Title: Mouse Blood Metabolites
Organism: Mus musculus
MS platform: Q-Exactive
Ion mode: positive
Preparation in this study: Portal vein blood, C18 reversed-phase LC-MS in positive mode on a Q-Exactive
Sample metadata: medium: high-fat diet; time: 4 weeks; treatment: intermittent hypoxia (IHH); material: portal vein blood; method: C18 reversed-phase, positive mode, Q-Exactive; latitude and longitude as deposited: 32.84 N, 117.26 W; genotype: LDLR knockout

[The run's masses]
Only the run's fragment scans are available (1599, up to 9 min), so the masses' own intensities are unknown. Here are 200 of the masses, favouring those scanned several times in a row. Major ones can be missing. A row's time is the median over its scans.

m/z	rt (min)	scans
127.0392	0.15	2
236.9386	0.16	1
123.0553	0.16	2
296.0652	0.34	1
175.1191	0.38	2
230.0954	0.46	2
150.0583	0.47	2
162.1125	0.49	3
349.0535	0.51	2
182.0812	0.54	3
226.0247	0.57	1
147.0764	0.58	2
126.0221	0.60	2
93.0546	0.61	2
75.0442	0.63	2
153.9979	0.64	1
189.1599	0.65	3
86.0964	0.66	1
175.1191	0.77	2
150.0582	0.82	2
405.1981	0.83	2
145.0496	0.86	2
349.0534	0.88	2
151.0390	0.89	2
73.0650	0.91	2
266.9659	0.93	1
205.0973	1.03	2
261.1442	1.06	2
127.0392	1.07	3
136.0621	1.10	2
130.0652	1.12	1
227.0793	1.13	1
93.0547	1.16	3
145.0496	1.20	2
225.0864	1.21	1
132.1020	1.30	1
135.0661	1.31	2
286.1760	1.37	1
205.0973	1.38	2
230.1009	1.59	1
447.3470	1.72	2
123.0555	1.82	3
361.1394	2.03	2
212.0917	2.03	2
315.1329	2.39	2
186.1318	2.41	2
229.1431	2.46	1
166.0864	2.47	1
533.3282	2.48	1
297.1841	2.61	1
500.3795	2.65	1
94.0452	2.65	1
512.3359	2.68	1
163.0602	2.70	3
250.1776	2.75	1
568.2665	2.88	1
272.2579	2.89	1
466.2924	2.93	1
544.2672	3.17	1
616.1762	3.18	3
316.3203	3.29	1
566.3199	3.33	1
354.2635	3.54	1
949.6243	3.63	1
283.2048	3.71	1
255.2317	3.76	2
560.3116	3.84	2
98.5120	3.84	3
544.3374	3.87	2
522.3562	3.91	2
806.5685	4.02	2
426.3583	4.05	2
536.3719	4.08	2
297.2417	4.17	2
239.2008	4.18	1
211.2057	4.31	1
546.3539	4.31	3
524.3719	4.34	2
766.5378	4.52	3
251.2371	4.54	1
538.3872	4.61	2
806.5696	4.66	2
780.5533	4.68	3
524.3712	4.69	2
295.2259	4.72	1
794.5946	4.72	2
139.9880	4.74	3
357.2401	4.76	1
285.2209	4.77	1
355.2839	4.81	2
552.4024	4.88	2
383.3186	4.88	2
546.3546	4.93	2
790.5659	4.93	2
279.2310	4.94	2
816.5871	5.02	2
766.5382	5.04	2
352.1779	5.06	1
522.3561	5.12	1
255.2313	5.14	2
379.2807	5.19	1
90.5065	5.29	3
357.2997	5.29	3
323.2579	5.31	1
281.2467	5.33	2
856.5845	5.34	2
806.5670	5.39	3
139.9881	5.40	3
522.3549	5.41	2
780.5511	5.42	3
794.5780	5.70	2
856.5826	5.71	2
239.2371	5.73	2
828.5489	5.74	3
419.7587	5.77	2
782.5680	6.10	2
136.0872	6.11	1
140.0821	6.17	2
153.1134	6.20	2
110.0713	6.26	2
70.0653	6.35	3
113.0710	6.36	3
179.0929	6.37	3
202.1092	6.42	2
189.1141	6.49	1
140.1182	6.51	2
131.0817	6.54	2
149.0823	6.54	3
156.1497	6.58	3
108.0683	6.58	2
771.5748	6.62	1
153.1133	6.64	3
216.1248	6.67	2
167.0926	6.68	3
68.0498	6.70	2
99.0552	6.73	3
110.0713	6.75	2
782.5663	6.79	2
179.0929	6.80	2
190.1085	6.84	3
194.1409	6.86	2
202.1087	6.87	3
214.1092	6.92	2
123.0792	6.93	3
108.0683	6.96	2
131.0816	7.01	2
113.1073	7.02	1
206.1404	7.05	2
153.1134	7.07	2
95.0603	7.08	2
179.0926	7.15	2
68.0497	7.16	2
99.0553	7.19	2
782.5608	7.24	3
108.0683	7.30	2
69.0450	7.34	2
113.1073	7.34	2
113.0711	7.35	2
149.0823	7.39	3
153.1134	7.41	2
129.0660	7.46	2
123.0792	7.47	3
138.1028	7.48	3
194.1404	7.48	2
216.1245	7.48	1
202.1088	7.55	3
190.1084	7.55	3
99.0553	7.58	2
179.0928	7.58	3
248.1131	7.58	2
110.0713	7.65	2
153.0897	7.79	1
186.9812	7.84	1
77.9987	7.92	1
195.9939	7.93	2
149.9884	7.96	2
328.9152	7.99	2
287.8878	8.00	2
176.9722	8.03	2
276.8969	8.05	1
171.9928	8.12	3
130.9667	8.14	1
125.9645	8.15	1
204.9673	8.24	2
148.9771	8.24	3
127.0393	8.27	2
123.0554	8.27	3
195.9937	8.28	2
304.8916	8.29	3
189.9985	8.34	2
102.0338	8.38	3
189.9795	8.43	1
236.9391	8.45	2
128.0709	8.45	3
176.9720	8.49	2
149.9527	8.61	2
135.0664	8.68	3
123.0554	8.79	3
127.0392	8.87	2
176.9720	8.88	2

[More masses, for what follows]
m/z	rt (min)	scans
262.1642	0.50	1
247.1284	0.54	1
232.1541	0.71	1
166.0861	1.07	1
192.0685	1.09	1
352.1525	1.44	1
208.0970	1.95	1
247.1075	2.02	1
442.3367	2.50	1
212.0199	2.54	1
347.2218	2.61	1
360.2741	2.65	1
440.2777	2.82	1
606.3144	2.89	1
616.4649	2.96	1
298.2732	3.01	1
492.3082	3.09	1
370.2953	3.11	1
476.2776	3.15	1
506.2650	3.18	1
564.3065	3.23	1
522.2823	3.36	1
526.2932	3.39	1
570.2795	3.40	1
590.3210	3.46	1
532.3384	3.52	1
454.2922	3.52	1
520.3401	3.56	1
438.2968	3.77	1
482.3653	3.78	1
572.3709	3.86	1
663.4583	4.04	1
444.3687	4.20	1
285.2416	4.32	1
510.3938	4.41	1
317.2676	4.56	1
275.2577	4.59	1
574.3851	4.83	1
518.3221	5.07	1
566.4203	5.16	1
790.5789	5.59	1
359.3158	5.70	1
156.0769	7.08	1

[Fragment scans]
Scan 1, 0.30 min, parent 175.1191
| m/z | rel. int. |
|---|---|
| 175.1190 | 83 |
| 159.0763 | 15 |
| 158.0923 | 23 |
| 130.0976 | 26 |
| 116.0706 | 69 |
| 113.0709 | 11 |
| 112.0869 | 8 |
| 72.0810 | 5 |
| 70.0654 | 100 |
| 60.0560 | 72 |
Neutral formula C6H14N4O2 ([M+H]+); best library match Arginine, SMILES NC(=N)NCCCC(N)C(=O)O. (Organic acids and derivatives > Carboxylic acids and derivatives).
Annotated peaks:
- 70.0654 C4H8N+ (C2H7N3O2 lost)
- 72.0810 C4H10N+ (C2H5N3O2 lost)
- 112.0869 C5H10N3+ (CH5NO2 lost)
- 113.0709 C5H9N2O+ (CH6N2O lost)
- 116.0706 C5H10NO2+ (*CCCC(N)C(=O)O)
- 130.0976 C5H12N3O+ (CH3NO lost)
- 158.0923 C6H12N3O2+ (NH3 lost)
- 175.1190 precursor

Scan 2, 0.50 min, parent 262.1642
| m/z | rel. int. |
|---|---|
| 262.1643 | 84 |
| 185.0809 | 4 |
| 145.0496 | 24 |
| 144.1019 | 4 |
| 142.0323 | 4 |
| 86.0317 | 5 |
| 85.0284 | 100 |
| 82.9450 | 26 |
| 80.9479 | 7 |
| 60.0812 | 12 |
[M+H]+ of CAR 5:0;O, C12H23NO5 (rule-based lipid annotation).
Annotated peaks:
- 60.0812 C3H10N+
- 85.0284 C4H5O2+ (C8H19NO3 lost)
- 145.0496 C6H9O4+ (C6H15NO lost)
- 262.1643 precursor

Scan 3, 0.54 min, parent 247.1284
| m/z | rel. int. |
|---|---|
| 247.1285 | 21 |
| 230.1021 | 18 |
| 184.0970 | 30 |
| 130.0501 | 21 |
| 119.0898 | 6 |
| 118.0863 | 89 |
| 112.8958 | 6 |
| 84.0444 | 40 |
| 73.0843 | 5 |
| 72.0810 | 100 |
[M+H]+ of C10H18N2O5, probably gamma-glutamylvaline, CC(C)C(NC(=O)CCC(N)C(=O)O)C(=O)O.
Structure candidates for C10H18N2O5 [M+H]+, most likely first:
- 0.70 gamma-glutamylvaline, CC(C)C(NC(=O)CCC(N)C(=O)O)C(=O)O
- 0.04 2-amino-5-[[(1S)-1-carboxybutyl]amino]-5-oxopentanoic acid, CCCC(NC(=O)CCC(N)C(=O)O)C(=O)O
- 0.26 other
Annotated peaks:
- 72.0810 C4H10N+ valine immonium
- 84.0444 C4H6NO+ (C6H13NO4 lost)
- 118.0863 C5H12NO2+ (*NC(C(=O)O)C(C)C)
- 130.0501 C5H8NO3+ (*C(=O)CCC(N)C(=O)O)
- 184.0970 C9H14NO3+ (CH5NO2 lost)
- 230.1021 C10H16NO5+ (NH3 lost)
- 247.1285 precursor

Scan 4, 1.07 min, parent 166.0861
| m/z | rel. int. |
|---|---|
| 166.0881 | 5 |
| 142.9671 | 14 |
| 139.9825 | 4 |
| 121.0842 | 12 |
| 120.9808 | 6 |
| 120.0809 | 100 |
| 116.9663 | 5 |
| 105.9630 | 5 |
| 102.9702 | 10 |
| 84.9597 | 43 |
[M+H]+ of C9H11NO2, probably Phenylalanine, NC(Cc1ccccc1)C(=O)O. A better scan would help confirm this.
Structure candidates for C9H11NO2 [M+H]+, most likely first:
- 0.71 Phenylalanine, NC(Cc1ccccc1)C(=O)O
- 0.29 other
Annotated peaks:
- 120.0809 C8H10N+ phenylalanine immonium
- 166.0881 precursor

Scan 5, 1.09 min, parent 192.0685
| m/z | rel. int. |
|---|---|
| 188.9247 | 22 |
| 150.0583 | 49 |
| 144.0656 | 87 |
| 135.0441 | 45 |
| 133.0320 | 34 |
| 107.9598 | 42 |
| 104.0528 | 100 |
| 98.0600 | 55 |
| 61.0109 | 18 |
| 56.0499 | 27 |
Formula C7H13NO3S, ion [M+H]+. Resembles N-acetyl-dl-methionine (C(CCSC)(NC(C)=O)C(=O)O) but not peak for peak; possibly an isomer. Compound class: Organic acids and derivatives / Carboxylic acids and derivatives.
Annotated peaks:
- 56.0499 C3H6N+ (C4H8O3S lost)
- 61.0109 C2H5S+ (C5H9NO3 lost)
- 98.0600 C5H8NO+ (C2H6O2S lost)
- 104.0528 C4H10NS+ (C3H4O3 lost)
- 133.0320 C5H9O2S+ (C2H5NO lost)
- 144.0656 C6H10NO3+ (CH4S lost)
- 150.0583 C5H12NO2S+ (C2H2O lost)

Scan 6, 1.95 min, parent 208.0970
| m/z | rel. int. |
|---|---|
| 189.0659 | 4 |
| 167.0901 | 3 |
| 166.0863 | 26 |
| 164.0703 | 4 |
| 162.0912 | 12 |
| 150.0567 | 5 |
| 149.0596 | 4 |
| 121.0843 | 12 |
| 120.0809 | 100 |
[M+H]+ of N-acetylphenylalanine (C11H13NO3); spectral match. CC(=O)NC(Cc1ccccc1)C(=O)O. Belongs to Carboxylic acids and derivatives.
Annotated peaks:
- 120.0809 C8H10N+ phenylalanine immonium
- 149.0596 C9H9O2+ (*C(Cc1ccccc1)C(=O)O)
- 162.0912 C10H12NO+ (CH2O2 lost)
- 166.0863 C9H12NO2+ (C2H2O lost)

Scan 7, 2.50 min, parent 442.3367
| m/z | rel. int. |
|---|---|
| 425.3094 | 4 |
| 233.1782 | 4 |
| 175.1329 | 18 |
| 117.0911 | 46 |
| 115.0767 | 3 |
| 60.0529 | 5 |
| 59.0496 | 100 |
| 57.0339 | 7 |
[M+NH4]+ of C21H44O8, probably PPG (7), CC(O)COC(C)COC(C)COC(C)COC(C)COC(C)COC(C)CO. Likely class: Organooxygen compounds.
Structure candidates for C21H44O8 [M+NH4]+, most likely first:
- 0.86 PPG (7), CC(O)COC(C)COC(C)COC(C)COC(C)COC(C)COC(C)CO
- 0.03 CC(O)COCC(C)OCC(C)OCC(C)OCC(C)OCC(C)OCC(C)O
- 0.11 other
Annotated peaks:
- 57.0339 C3H5O+
- 59.0496 C3H7O+
- 117.0911 C6H13O2+
- 175.1329 C9H19O3+
- 425.3094 C21H45O8+ (NH3 lost)

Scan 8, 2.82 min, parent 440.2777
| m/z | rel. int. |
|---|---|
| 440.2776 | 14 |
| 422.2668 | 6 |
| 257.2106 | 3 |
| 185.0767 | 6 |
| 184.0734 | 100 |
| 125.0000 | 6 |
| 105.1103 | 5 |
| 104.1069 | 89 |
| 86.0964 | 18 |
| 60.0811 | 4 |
[M+H]+ of LPC 12:0, C20H42NO7P (rule-based lipid annotation).
Annotated peaks:
- 60.0811 C3H10N+
- 86.0964 C5H12N+
- 104.1069 C5H14NO+
- 125.0000 C2H6O4P+
- 184.0734 C5H15NO4P+
- 422.2668 C20H41NO6P+ (H2O lost)
- 440.2776 precursor

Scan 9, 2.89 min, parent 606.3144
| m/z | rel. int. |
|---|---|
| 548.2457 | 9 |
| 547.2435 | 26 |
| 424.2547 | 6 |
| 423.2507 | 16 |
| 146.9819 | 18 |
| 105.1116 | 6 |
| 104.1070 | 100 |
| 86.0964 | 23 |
A weak lead: LPC 22:6;O, C30H50NO8P, [M+Na]+.
Annotated peaks:
- 86.0964 C5H12N+
- 104.1070 C5H14NO+
- 146.9819 C2H5NaO4P+
- 547.2435 C27H41NaO8P+ (C3H9N lost)

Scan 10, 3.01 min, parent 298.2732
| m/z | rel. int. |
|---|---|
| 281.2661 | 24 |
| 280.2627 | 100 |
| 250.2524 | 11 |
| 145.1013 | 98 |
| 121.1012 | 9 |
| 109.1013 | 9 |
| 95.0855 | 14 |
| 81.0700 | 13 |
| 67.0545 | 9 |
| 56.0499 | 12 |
A weak lead: SPB 18:2;O2, C18H35NO2, [M+H]+.
Annotated peaks:
- 56.0499 C3H6N+
- 67.0545 C5H7+
- 81.0700 C6H9+
- 95.0855 C7H11+
- 109.1013 C8H13+ (C10H23NO2 lost)
- 121.1012 C9H13+
- 145.1013 C11H13+
- 250.2524 C17H32N+ (CH4O2 lost)
- 280.2627 C18H34NO+ (H2O lost)

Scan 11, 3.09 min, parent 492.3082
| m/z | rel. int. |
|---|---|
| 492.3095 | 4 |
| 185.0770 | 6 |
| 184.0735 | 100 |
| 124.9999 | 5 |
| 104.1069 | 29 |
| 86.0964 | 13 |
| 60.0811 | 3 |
Fragments are those of a lysophosphatidylcholine. Mass fits LPC 16:2, C24H46NO7P, as [M+H]+.
Annotated peaks:
- 86.0964 C5H12N+
- 104.1069 C5H14NO+
- 124.9999 C2H6O4P+
- 184.0735 C5H15NO4P+
- 492.3095 precursor

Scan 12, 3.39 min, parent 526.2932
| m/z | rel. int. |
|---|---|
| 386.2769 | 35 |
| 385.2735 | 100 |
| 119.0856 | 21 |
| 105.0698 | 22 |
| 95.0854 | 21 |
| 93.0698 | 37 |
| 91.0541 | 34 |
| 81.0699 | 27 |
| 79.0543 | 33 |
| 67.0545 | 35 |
Level 3: LPE 22:6 | C27H44NO7P | [M+H]+.
Annotated peaks:
- 67.0545 C5H7+
- 79.0543 C6H7+
- 81.0699 C6H9+
- 91.0541 C7H7+
- 93.0698 C7H9+
- 95.0854 C7H11+
- 105.0698 C8H9+
- 119.0856 C9H11+
- 385.2735 C25H37O3+ (C2H8NO4P lost)

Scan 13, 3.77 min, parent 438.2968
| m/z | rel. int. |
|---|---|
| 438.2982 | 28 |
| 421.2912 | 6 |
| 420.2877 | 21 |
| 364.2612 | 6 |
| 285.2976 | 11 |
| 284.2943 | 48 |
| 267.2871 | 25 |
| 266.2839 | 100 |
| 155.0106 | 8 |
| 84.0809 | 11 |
Tentative: LPE O-16:1 (C21H44NO6P, [M+H]+).
Annotated peaks:
- 84.0809 C5H10N+
- 155.0106 C3H8O5P+
- 266.2839 C18H36N+ (C3H9O6P lost)
- 284.2943 C18H38NO+ (C3H7O5P lost)
- 364.2612 C18H39NO4P+ (C3H6O2 lost)
- 420.2877 C21H43NO5P+ (H2O lost)
- 438.2982 precursor

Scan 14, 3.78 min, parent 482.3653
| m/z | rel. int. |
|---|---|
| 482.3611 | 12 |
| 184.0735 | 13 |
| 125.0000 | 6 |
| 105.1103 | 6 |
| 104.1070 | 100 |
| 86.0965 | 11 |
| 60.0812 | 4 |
Likely the lipid LPC O-16:0 (C24H52NO6P, [M+H]+).
Annotated peaks:
- 60.0812 C3H10N+
- 86.0965 C5H12N+
- 104.1070 C5H14NO+
- 125.0000 C2H6O4P+
- 184.0735 C5H15NO4P+
- 482.3611 precursor

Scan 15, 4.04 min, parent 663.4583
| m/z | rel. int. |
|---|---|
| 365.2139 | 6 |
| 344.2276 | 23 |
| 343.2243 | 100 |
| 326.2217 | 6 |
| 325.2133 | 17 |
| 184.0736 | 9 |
A weak lead: FA 20:4;O, C20H32O3, [2M+Na]+. Another ion of the same compound would help confirm this.
Annotated peaks:
- 325.2133 C20H30NaO2+
- 365.2139 C24H29O3+

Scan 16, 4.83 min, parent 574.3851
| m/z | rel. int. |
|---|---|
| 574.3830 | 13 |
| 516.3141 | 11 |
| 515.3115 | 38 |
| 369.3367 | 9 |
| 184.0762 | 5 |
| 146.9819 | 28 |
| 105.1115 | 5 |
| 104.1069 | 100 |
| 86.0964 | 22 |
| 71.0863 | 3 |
Likely the lipid PC O-20:0 (C28H58NO7P, [M+Na]+). Another ion of the same compound would help confirm this.
Annotated peaks:
- 86.0964 C5H12N+
- 104.1069 C5H14NO+
- 146.9819 C2H5NaO4P+
- 184.0762 C12H10NO+
- 369.3367 C23H45O3+
- 515.3115 C25H49NaO7P+ (C3H9N lost)
- 574.3830 precursor

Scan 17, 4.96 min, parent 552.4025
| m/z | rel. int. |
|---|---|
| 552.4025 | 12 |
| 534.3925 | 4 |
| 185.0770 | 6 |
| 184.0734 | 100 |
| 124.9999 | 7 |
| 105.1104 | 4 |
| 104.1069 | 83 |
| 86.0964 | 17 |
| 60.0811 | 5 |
Comes out with scan 16, and the two masses fit one molecule, C28H58NO7P, as [M+Na]+ there and [M+H]+ here. Level 3: LPC 20:0 | C28H58NO7P | [M+H]+.
Annotated peaks:
- 60.0811 C3H10N+
- 86.0964 C5H12N+
- 104.1069 C5H14NO+
- 124.9999 C2H6O4P+
- 184.0734 C5H15NO4P+
- 534.3925 C28H57NO6P+ (H2O lost)
- 552.4025 precursor

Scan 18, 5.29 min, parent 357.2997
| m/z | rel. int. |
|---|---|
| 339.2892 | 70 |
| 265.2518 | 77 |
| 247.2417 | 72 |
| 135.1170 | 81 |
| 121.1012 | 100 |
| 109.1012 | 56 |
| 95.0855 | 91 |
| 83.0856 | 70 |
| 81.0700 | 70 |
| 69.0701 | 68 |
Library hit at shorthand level: MG 18:1 | C21H40O4 | [M+H]+. Compound class: monoacylglycerol.
Annotated peaks:
- 69.0701 C5H9+
- 81.0700 C6H9+
- 83.0856 C6H11+
- 95.0855 C7H11+
- 109.1012 C8H13+
- 121.1012 C9H13+
- 135.1170 C10H15+
- 247.2417 C18H31+
- 265.2518 C18H33O+ (C3H8O3 lost)
- 339.2892 C21H39O3+ (H2O lost)

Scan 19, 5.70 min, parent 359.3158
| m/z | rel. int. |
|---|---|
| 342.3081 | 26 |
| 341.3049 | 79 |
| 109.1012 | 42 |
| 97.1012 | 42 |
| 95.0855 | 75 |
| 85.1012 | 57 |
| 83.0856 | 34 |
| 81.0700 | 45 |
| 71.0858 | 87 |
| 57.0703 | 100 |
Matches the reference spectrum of MG 18:0: C21H42O4, ion [M+H]+. Belongs to monoacylglycerol.
Annotated peaks:
- 57.0703 C4H9+
- 71.0858 C5H11+
- 81.0700 C6H9+
- 83.0856 C6H11+
- 85.1012 C6H13+
- 95.0855 C7H11+
- 97.1012 C7H13+
- 109.1012 C8H13+
- 341.3049 C21H41O3+ (H2O lost)

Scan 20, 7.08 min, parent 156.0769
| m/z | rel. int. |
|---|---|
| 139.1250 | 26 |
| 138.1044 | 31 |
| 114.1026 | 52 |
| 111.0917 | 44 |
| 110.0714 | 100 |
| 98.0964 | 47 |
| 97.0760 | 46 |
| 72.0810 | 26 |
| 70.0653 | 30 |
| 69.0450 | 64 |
Tentatively histidine, NC(Cc1c[nH]cn1)C(=O)O (C6H9N3O2, [M+H]+).
Structure candidates for C6H9N3O2 [M+H]+, most likely first:
- 0.62 histidine, NC(Cc1c[nH]cn1)C(=O)O
- 0.38 other
Annotated peaks:
- 69.0450 C3H5N2+ (C3H5NO2 lost)
- 70.0653 C4H8N+ (C2H2N2O2 lost)
- 72.0810 C4H10N+ (C2N2O2 lost)
- 97.0760 C5H9N2+ (CHNO2 lost)
- 110.0714 C5H8N3+ (CH2O2 lost)

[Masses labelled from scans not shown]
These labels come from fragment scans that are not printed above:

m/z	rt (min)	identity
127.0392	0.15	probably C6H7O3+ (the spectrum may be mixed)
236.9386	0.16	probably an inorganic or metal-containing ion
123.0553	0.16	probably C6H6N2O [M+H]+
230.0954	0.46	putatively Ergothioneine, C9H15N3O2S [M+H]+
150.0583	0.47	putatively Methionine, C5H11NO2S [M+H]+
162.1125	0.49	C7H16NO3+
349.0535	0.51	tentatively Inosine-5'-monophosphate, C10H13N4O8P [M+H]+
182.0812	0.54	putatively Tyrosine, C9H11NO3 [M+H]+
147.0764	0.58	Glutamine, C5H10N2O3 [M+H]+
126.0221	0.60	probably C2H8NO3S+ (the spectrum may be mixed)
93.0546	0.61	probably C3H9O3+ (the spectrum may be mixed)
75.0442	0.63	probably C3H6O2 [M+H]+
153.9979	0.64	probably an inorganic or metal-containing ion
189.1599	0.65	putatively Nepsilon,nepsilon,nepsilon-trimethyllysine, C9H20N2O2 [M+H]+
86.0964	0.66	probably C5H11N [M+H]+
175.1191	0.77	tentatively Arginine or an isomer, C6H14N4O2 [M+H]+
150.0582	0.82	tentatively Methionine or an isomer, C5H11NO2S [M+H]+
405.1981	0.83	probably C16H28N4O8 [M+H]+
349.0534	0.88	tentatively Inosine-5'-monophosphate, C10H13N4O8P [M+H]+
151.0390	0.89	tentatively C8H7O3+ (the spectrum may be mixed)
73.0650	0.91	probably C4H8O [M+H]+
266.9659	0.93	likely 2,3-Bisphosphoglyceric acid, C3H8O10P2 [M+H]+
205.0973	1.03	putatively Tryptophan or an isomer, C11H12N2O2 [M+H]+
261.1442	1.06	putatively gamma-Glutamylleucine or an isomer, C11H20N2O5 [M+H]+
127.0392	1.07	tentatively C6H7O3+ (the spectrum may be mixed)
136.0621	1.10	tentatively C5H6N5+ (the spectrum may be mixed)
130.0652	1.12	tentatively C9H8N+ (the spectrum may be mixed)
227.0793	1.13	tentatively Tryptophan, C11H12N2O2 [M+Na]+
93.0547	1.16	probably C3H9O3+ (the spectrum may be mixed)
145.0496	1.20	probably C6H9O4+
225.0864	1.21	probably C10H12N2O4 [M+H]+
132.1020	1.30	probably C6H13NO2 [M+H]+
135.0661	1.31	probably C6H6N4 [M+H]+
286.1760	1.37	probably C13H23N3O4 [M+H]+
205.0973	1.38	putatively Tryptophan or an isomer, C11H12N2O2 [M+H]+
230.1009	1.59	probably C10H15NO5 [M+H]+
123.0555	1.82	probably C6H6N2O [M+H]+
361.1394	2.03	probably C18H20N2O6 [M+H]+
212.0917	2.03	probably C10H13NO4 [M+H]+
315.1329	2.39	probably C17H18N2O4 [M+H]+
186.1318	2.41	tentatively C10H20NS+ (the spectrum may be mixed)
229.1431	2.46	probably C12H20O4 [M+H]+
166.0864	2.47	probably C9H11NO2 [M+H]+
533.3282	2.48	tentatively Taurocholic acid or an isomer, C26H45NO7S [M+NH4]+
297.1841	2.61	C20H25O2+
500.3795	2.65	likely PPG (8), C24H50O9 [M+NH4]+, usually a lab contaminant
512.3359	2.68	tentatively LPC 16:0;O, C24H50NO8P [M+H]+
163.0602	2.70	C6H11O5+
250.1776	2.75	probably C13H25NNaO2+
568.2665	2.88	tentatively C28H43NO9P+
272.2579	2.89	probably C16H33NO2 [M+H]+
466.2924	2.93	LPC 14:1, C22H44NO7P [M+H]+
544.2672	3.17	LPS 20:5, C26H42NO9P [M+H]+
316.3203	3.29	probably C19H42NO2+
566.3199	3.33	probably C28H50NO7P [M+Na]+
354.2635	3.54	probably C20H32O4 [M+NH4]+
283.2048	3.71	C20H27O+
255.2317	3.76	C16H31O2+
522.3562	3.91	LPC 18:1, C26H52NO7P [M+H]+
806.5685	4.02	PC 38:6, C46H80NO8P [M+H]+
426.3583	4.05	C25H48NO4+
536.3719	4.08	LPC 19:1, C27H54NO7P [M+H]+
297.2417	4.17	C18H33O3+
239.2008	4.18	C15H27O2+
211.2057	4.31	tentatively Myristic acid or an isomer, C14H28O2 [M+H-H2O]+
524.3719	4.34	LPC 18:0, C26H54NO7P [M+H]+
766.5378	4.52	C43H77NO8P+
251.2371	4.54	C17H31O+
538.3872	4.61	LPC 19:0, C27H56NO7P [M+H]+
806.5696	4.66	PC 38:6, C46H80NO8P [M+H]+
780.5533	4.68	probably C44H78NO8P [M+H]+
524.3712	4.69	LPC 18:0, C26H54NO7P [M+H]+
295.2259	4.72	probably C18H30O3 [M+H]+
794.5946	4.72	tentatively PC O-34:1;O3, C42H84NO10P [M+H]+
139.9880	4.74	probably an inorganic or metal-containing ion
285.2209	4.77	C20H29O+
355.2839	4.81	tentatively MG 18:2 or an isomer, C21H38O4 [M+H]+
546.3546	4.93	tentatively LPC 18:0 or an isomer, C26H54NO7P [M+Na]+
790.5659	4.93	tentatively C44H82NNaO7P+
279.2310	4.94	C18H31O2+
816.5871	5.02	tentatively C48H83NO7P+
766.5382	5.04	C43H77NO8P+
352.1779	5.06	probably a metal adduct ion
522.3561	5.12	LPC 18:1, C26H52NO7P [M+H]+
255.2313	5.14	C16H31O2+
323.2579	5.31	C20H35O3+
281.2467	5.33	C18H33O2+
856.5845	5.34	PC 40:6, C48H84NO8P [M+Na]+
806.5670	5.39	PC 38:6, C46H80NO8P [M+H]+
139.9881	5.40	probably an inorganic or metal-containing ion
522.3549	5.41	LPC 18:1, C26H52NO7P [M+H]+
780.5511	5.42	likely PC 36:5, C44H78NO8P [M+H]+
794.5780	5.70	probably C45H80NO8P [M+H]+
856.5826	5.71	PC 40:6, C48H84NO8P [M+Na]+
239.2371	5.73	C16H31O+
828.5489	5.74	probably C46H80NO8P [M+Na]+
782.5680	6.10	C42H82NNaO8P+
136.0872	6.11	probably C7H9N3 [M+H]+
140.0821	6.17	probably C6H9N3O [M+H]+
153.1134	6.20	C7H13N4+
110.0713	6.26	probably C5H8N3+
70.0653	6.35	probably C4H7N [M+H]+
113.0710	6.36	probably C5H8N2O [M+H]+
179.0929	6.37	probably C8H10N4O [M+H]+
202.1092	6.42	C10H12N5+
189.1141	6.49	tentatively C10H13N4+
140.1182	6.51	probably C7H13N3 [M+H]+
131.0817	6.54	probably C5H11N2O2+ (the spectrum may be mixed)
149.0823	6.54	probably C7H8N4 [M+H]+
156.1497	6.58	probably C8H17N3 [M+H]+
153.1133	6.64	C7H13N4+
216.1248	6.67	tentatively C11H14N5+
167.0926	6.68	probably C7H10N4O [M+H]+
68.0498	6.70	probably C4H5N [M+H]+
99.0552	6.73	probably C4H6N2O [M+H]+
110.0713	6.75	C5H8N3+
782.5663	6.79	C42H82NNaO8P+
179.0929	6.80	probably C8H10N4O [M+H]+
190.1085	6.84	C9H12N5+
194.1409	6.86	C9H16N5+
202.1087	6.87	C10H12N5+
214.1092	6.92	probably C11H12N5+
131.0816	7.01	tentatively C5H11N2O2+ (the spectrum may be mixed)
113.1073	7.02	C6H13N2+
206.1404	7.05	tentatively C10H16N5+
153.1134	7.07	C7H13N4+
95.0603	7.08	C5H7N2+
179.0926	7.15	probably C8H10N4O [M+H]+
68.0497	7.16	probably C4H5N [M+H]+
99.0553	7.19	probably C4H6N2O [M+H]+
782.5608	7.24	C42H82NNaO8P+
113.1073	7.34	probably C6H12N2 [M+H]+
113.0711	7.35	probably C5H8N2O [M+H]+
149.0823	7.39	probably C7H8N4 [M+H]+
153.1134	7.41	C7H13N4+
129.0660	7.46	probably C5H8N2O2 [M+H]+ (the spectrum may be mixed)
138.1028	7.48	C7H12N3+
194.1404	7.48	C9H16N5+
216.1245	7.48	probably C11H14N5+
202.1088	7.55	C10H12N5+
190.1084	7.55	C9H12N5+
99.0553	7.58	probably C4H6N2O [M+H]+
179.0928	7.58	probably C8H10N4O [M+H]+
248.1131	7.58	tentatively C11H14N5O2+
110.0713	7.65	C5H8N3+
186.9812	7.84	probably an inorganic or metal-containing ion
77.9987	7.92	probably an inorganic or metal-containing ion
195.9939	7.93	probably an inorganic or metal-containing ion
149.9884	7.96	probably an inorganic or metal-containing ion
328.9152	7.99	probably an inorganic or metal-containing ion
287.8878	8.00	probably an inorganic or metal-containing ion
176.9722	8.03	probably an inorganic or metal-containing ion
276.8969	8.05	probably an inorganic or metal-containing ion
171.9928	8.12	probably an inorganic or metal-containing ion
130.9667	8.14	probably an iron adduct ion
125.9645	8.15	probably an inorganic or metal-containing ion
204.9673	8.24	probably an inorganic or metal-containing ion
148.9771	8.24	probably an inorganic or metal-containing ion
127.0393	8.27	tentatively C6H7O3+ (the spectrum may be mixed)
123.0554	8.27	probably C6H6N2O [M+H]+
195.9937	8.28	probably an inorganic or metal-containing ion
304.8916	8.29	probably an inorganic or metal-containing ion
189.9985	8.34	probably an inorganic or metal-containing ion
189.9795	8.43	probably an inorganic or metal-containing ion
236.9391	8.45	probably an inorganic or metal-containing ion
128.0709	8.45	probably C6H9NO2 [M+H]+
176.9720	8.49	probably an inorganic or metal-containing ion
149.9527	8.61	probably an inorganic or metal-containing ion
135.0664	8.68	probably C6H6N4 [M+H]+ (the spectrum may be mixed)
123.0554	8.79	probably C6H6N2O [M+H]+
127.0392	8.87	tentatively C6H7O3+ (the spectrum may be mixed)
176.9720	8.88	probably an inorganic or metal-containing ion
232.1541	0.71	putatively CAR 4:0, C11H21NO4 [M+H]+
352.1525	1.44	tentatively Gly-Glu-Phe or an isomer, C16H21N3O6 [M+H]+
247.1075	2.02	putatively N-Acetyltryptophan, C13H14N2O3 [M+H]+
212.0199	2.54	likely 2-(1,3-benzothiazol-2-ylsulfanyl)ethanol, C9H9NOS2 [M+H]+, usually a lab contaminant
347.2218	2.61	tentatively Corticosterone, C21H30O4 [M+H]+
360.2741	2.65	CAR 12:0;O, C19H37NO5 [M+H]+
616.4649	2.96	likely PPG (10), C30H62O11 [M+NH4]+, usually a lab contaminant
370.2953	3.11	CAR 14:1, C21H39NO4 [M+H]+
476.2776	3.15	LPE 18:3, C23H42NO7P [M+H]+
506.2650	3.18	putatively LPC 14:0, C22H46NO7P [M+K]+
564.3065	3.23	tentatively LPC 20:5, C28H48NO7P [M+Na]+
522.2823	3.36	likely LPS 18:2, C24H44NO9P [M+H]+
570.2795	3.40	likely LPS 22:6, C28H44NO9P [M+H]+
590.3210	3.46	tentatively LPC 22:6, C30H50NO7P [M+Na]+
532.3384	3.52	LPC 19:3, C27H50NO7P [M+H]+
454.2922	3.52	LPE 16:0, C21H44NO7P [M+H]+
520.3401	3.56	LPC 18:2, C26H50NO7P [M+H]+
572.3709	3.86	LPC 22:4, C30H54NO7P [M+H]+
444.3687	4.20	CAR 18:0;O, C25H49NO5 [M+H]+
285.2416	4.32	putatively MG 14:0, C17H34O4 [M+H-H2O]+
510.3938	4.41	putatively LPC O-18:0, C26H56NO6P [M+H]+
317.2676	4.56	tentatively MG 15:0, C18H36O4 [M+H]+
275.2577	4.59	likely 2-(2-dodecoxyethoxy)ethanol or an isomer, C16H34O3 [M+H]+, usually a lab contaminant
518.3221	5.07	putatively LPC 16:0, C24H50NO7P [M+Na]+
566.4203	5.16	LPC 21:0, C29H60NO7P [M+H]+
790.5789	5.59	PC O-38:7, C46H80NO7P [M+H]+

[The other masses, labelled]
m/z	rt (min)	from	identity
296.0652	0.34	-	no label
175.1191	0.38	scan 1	putatively Arginine, C6H14N4O2 [M+H]+
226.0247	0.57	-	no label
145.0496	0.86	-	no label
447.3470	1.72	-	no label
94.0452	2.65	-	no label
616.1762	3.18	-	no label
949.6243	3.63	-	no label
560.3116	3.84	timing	probably [M+K]+ of the molecule that gives 522.3562 (LPC 18:1)
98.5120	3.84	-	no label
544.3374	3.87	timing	probably [M+Na]+ of the molecule that gives 522.3562 (LPC 18:1)
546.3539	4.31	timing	probably [M+Na]+ of the molecule that gives 524.3719 (LPC 18:0)
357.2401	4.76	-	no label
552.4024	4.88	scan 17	LPC 20:0, C28H58NO7P [M+H]+
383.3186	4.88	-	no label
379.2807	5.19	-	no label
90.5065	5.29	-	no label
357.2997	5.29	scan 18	putatively MG 18:1, C21H40O4 [M+H]+
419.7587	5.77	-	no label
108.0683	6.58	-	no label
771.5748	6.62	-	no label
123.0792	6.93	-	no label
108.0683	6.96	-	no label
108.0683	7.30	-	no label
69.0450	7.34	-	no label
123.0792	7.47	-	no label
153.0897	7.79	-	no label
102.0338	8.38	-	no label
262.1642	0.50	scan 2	CAR 5:0;O, C12H23NO5 [M+H]+
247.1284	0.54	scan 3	likely gamma-glutamylvaline, C10H18N2O5 [M+H]+
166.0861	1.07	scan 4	likely Phenylalanine, C9H11NO2 [M+H]+
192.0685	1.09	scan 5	tentatively N-acetyl-dl-methionine or an isomer, C7H13NO3S [M+H]+
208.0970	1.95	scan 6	putatively N-acetylphenylalanine, C11H13NO3 [M+H]+
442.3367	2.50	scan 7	likely PPG (7), C21H44O8 [M+NH4]+, usually a lab contaminant
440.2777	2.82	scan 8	LPC 12:0, C20H42NO7P [M+H]+
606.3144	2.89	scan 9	tentatively LPC 22:6;O, C30H50NO8P [M+Na]+
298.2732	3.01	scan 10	tentatively SPB 18:2;O2, C18H35NO2 [M+H]+
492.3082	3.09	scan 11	LPC 16:2, C24H46NO7P [M+H]+
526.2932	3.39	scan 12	LPE 22:6, C27H44NO7P [M+H]+
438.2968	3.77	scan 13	tentatively LPE O-16:1 or an isomer, C21H44NO6P [M+H]+
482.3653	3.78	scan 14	likely LPC O-16:0, C24H52NO6P [M+H]+
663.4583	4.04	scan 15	tentatively FA 20:4;O, C20H32O3 [2M+Na]+
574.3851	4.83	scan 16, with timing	probably [M+Na]+ of the molecule that gives 552.4024 (LPC 20:0)
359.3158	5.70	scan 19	putatively MG 18:0, C21H42O4 [M+H]+
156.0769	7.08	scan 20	tentatively histidine, C6H9N3O2 [M+H]+

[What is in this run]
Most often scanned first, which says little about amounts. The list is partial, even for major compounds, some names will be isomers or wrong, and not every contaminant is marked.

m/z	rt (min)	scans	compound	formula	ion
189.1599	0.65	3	putatively Nepsilon,nepsilon,nepsilon-trimethyllysine	C9H20N2O2	[M+H]+
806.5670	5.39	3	PC 38:6	C46H80NO8P	[M+H]+
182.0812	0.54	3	putatively Tyrosine	C9H11NO3	[M+H]+
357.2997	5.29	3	putatively MG 18:1	C21H40O4	[M+H]+
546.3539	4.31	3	LPC 18:0	C26H54NO7P	probably [M+Na]+
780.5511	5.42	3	likely PC 36:5	C44H78NO8P	[M+H]+
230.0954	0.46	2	putatively Ergothioneine	C9H15N3O2S	[M+H]+
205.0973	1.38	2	putatively Tryptophan or an isomer	C11H12N2O2	[M+H]+
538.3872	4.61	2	LPC 19:0	C27H56NO7P	[M+H]+
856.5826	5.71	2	PC 40:6	C48H84NO8P	[M+Na]+
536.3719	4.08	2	LPC 19:1	C27H54NO7P	[M+H]+
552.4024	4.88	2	LPC 20:0	C28H58NO7P	[M+H]+
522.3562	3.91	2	LPC 18:1	C26H52NO7P	[M+H]+
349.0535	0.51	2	tentatively Inosine-5'-monophosphate	C10H13N4O8P	[M+H]+
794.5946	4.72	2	tentatively PC O-34:1;O3	C42H84NO10P	[M+H]+
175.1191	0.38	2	putatively Arginine	C6H14N4O2	[M+H]+
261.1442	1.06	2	putatively gamma-Glutamylleucine or an isomer	C11H20N2O5	[M+H]+
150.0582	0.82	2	tentatively Methionine or an isomer	C5H11NO2S	[M+H]+
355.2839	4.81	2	tentatively MG 18:2 or an isomer	C21H38O4	[M+H]+
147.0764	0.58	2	Glutamine	C5H10N2O3	[M+H]+
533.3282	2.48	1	tentatively Taurocholic acid or an isomer	C26H45NO7S	[M+NH4]+
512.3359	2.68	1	tentatively LPC 16:0;O	C24H50NO8P	[M+H]+
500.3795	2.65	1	likely PPG (8), usually a lab contaminant	C24H50O9	[M+NH4]+
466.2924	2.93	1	LPC 14:1	C22H44NO7P	[M+H]+
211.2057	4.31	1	tentatively Myristic acid or an isomer	C14H28O2	[M+H-H2O]+
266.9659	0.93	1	likely 2,3-Bisphosphoglyceric acid	C3H8O10P2	[M+H]+
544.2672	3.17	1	LPS 20:5	C26H42NO9P	[M+H]+
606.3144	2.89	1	tentatively LPC 22:6;O	C30H50NO8P	[M+Na]+
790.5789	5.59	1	PC O-38:7	C46H80NO7P	[M+H]+
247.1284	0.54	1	likely gamma-glutamylvaline	C10H18N2O5	[M+H]+
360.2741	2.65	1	CAR 12:0;O	C19H37NO5	[M+H]+
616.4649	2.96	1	likely PPG (10), usually a lab contaminant	C30H62O11	[M+NH4]+
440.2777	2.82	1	LPC 12:0	C20H42NO7P	[M+H]+
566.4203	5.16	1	LPC 21:0	C29H60NO7P	[M+H]+
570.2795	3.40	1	likely LPS 22:6	C28H44NO9P	[M+H]+
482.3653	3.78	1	likely LPC O-16:0	C24H52NO6P	[M+H]+
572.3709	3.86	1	LPC 22:4	C30H54NO7P	[M+H]+
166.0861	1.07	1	likely Phenylalanine	C9H11NO2	[M+H]+
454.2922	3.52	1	LPE 16:0	C21H44NO7P	[M+H]+
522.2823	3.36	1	likely LPS 18:2	C24H44NO9P	[M+H]+
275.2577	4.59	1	likely 2-(2-dodecoxyethoxy)ethanol or an isomer, usually a lab contaminant	C16H34O3	[M+H]+
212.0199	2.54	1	likely 2-(1,3-benzothiazol-2-ylsulfanyl)ethanol, usually a lab contaminant	C9H9NOS2	[M+H]+
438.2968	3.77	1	tentatively LPE O-16:1 or an isomer	C21H44NO6P	[M+H]+
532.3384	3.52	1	LPC 19:3	C27H50NO7P	[M+H]+
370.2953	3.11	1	CAR 14:1	C21H39NO4	[M+H]+
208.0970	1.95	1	putatively N-acetylphenylalanine	C11H13NO3	[M+H]+
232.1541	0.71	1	putatively CAR 4:0	C11H21NO4	[M+H]+
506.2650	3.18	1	putatively LPC 14:0	C22H46NO7P	[M+K]+
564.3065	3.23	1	tentatively LPC 20:5	C28H48NO7P	[M+Na]+
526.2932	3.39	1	LPE 22:6	C27H44NO7P	[M+H]+
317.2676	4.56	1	tentatively MG 15:0	C18H36O4	[M+H]+
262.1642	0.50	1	CAR 5:0;O	C12H23NO5	[M+H]+
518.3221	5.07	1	putatively LPC 16:0	C24H50NO7P	[M+Na]+
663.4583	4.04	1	tentatively FA 20:4;O	C20H32O3	[2M+Na]+
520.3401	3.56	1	LPC 18:2	C26H50NO7P	[M+H]+
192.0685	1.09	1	tentatively N-acetyl-dl-methionine or an isomer	C7H13NO3S	[M+H]+
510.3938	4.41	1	putatively LPC O-18:0	C26H56NO6P	[M+H]+
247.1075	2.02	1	putatively N-Acetyltryptophan	C13H14N2O3	[M+H]+
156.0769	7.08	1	tentatively histidine	C6H9N3O2	[M+H]+
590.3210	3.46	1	tentatively LPC 22:6	C30H50NO7P	[M+Na]+
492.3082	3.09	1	LPC 16:2	C24H46NO7P	[M+H]+
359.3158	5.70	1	putatively MG 18:0	C21H42O4	[M+H]+
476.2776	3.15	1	LPE 18:3	C23H42NO7P	[M+H]+
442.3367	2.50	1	likely PPG (7), usually a lab contaminant	C21H44O8	[M+NH4]+
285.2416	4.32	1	putatively MG 14:0	C17H34O4	[M+H-H2O]+
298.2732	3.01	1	tentatively SPB 18:2;O2	C18H35NO2	[M+H]+
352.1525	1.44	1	tentatively Gly-Glu-Phe or an isomer	C16H21N3O6	[M+H]+
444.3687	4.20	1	CAR 18:0;O	C25H49NO5	[M+H]+
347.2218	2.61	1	tentatively Corticosterone	C21H30O4	[M+H]+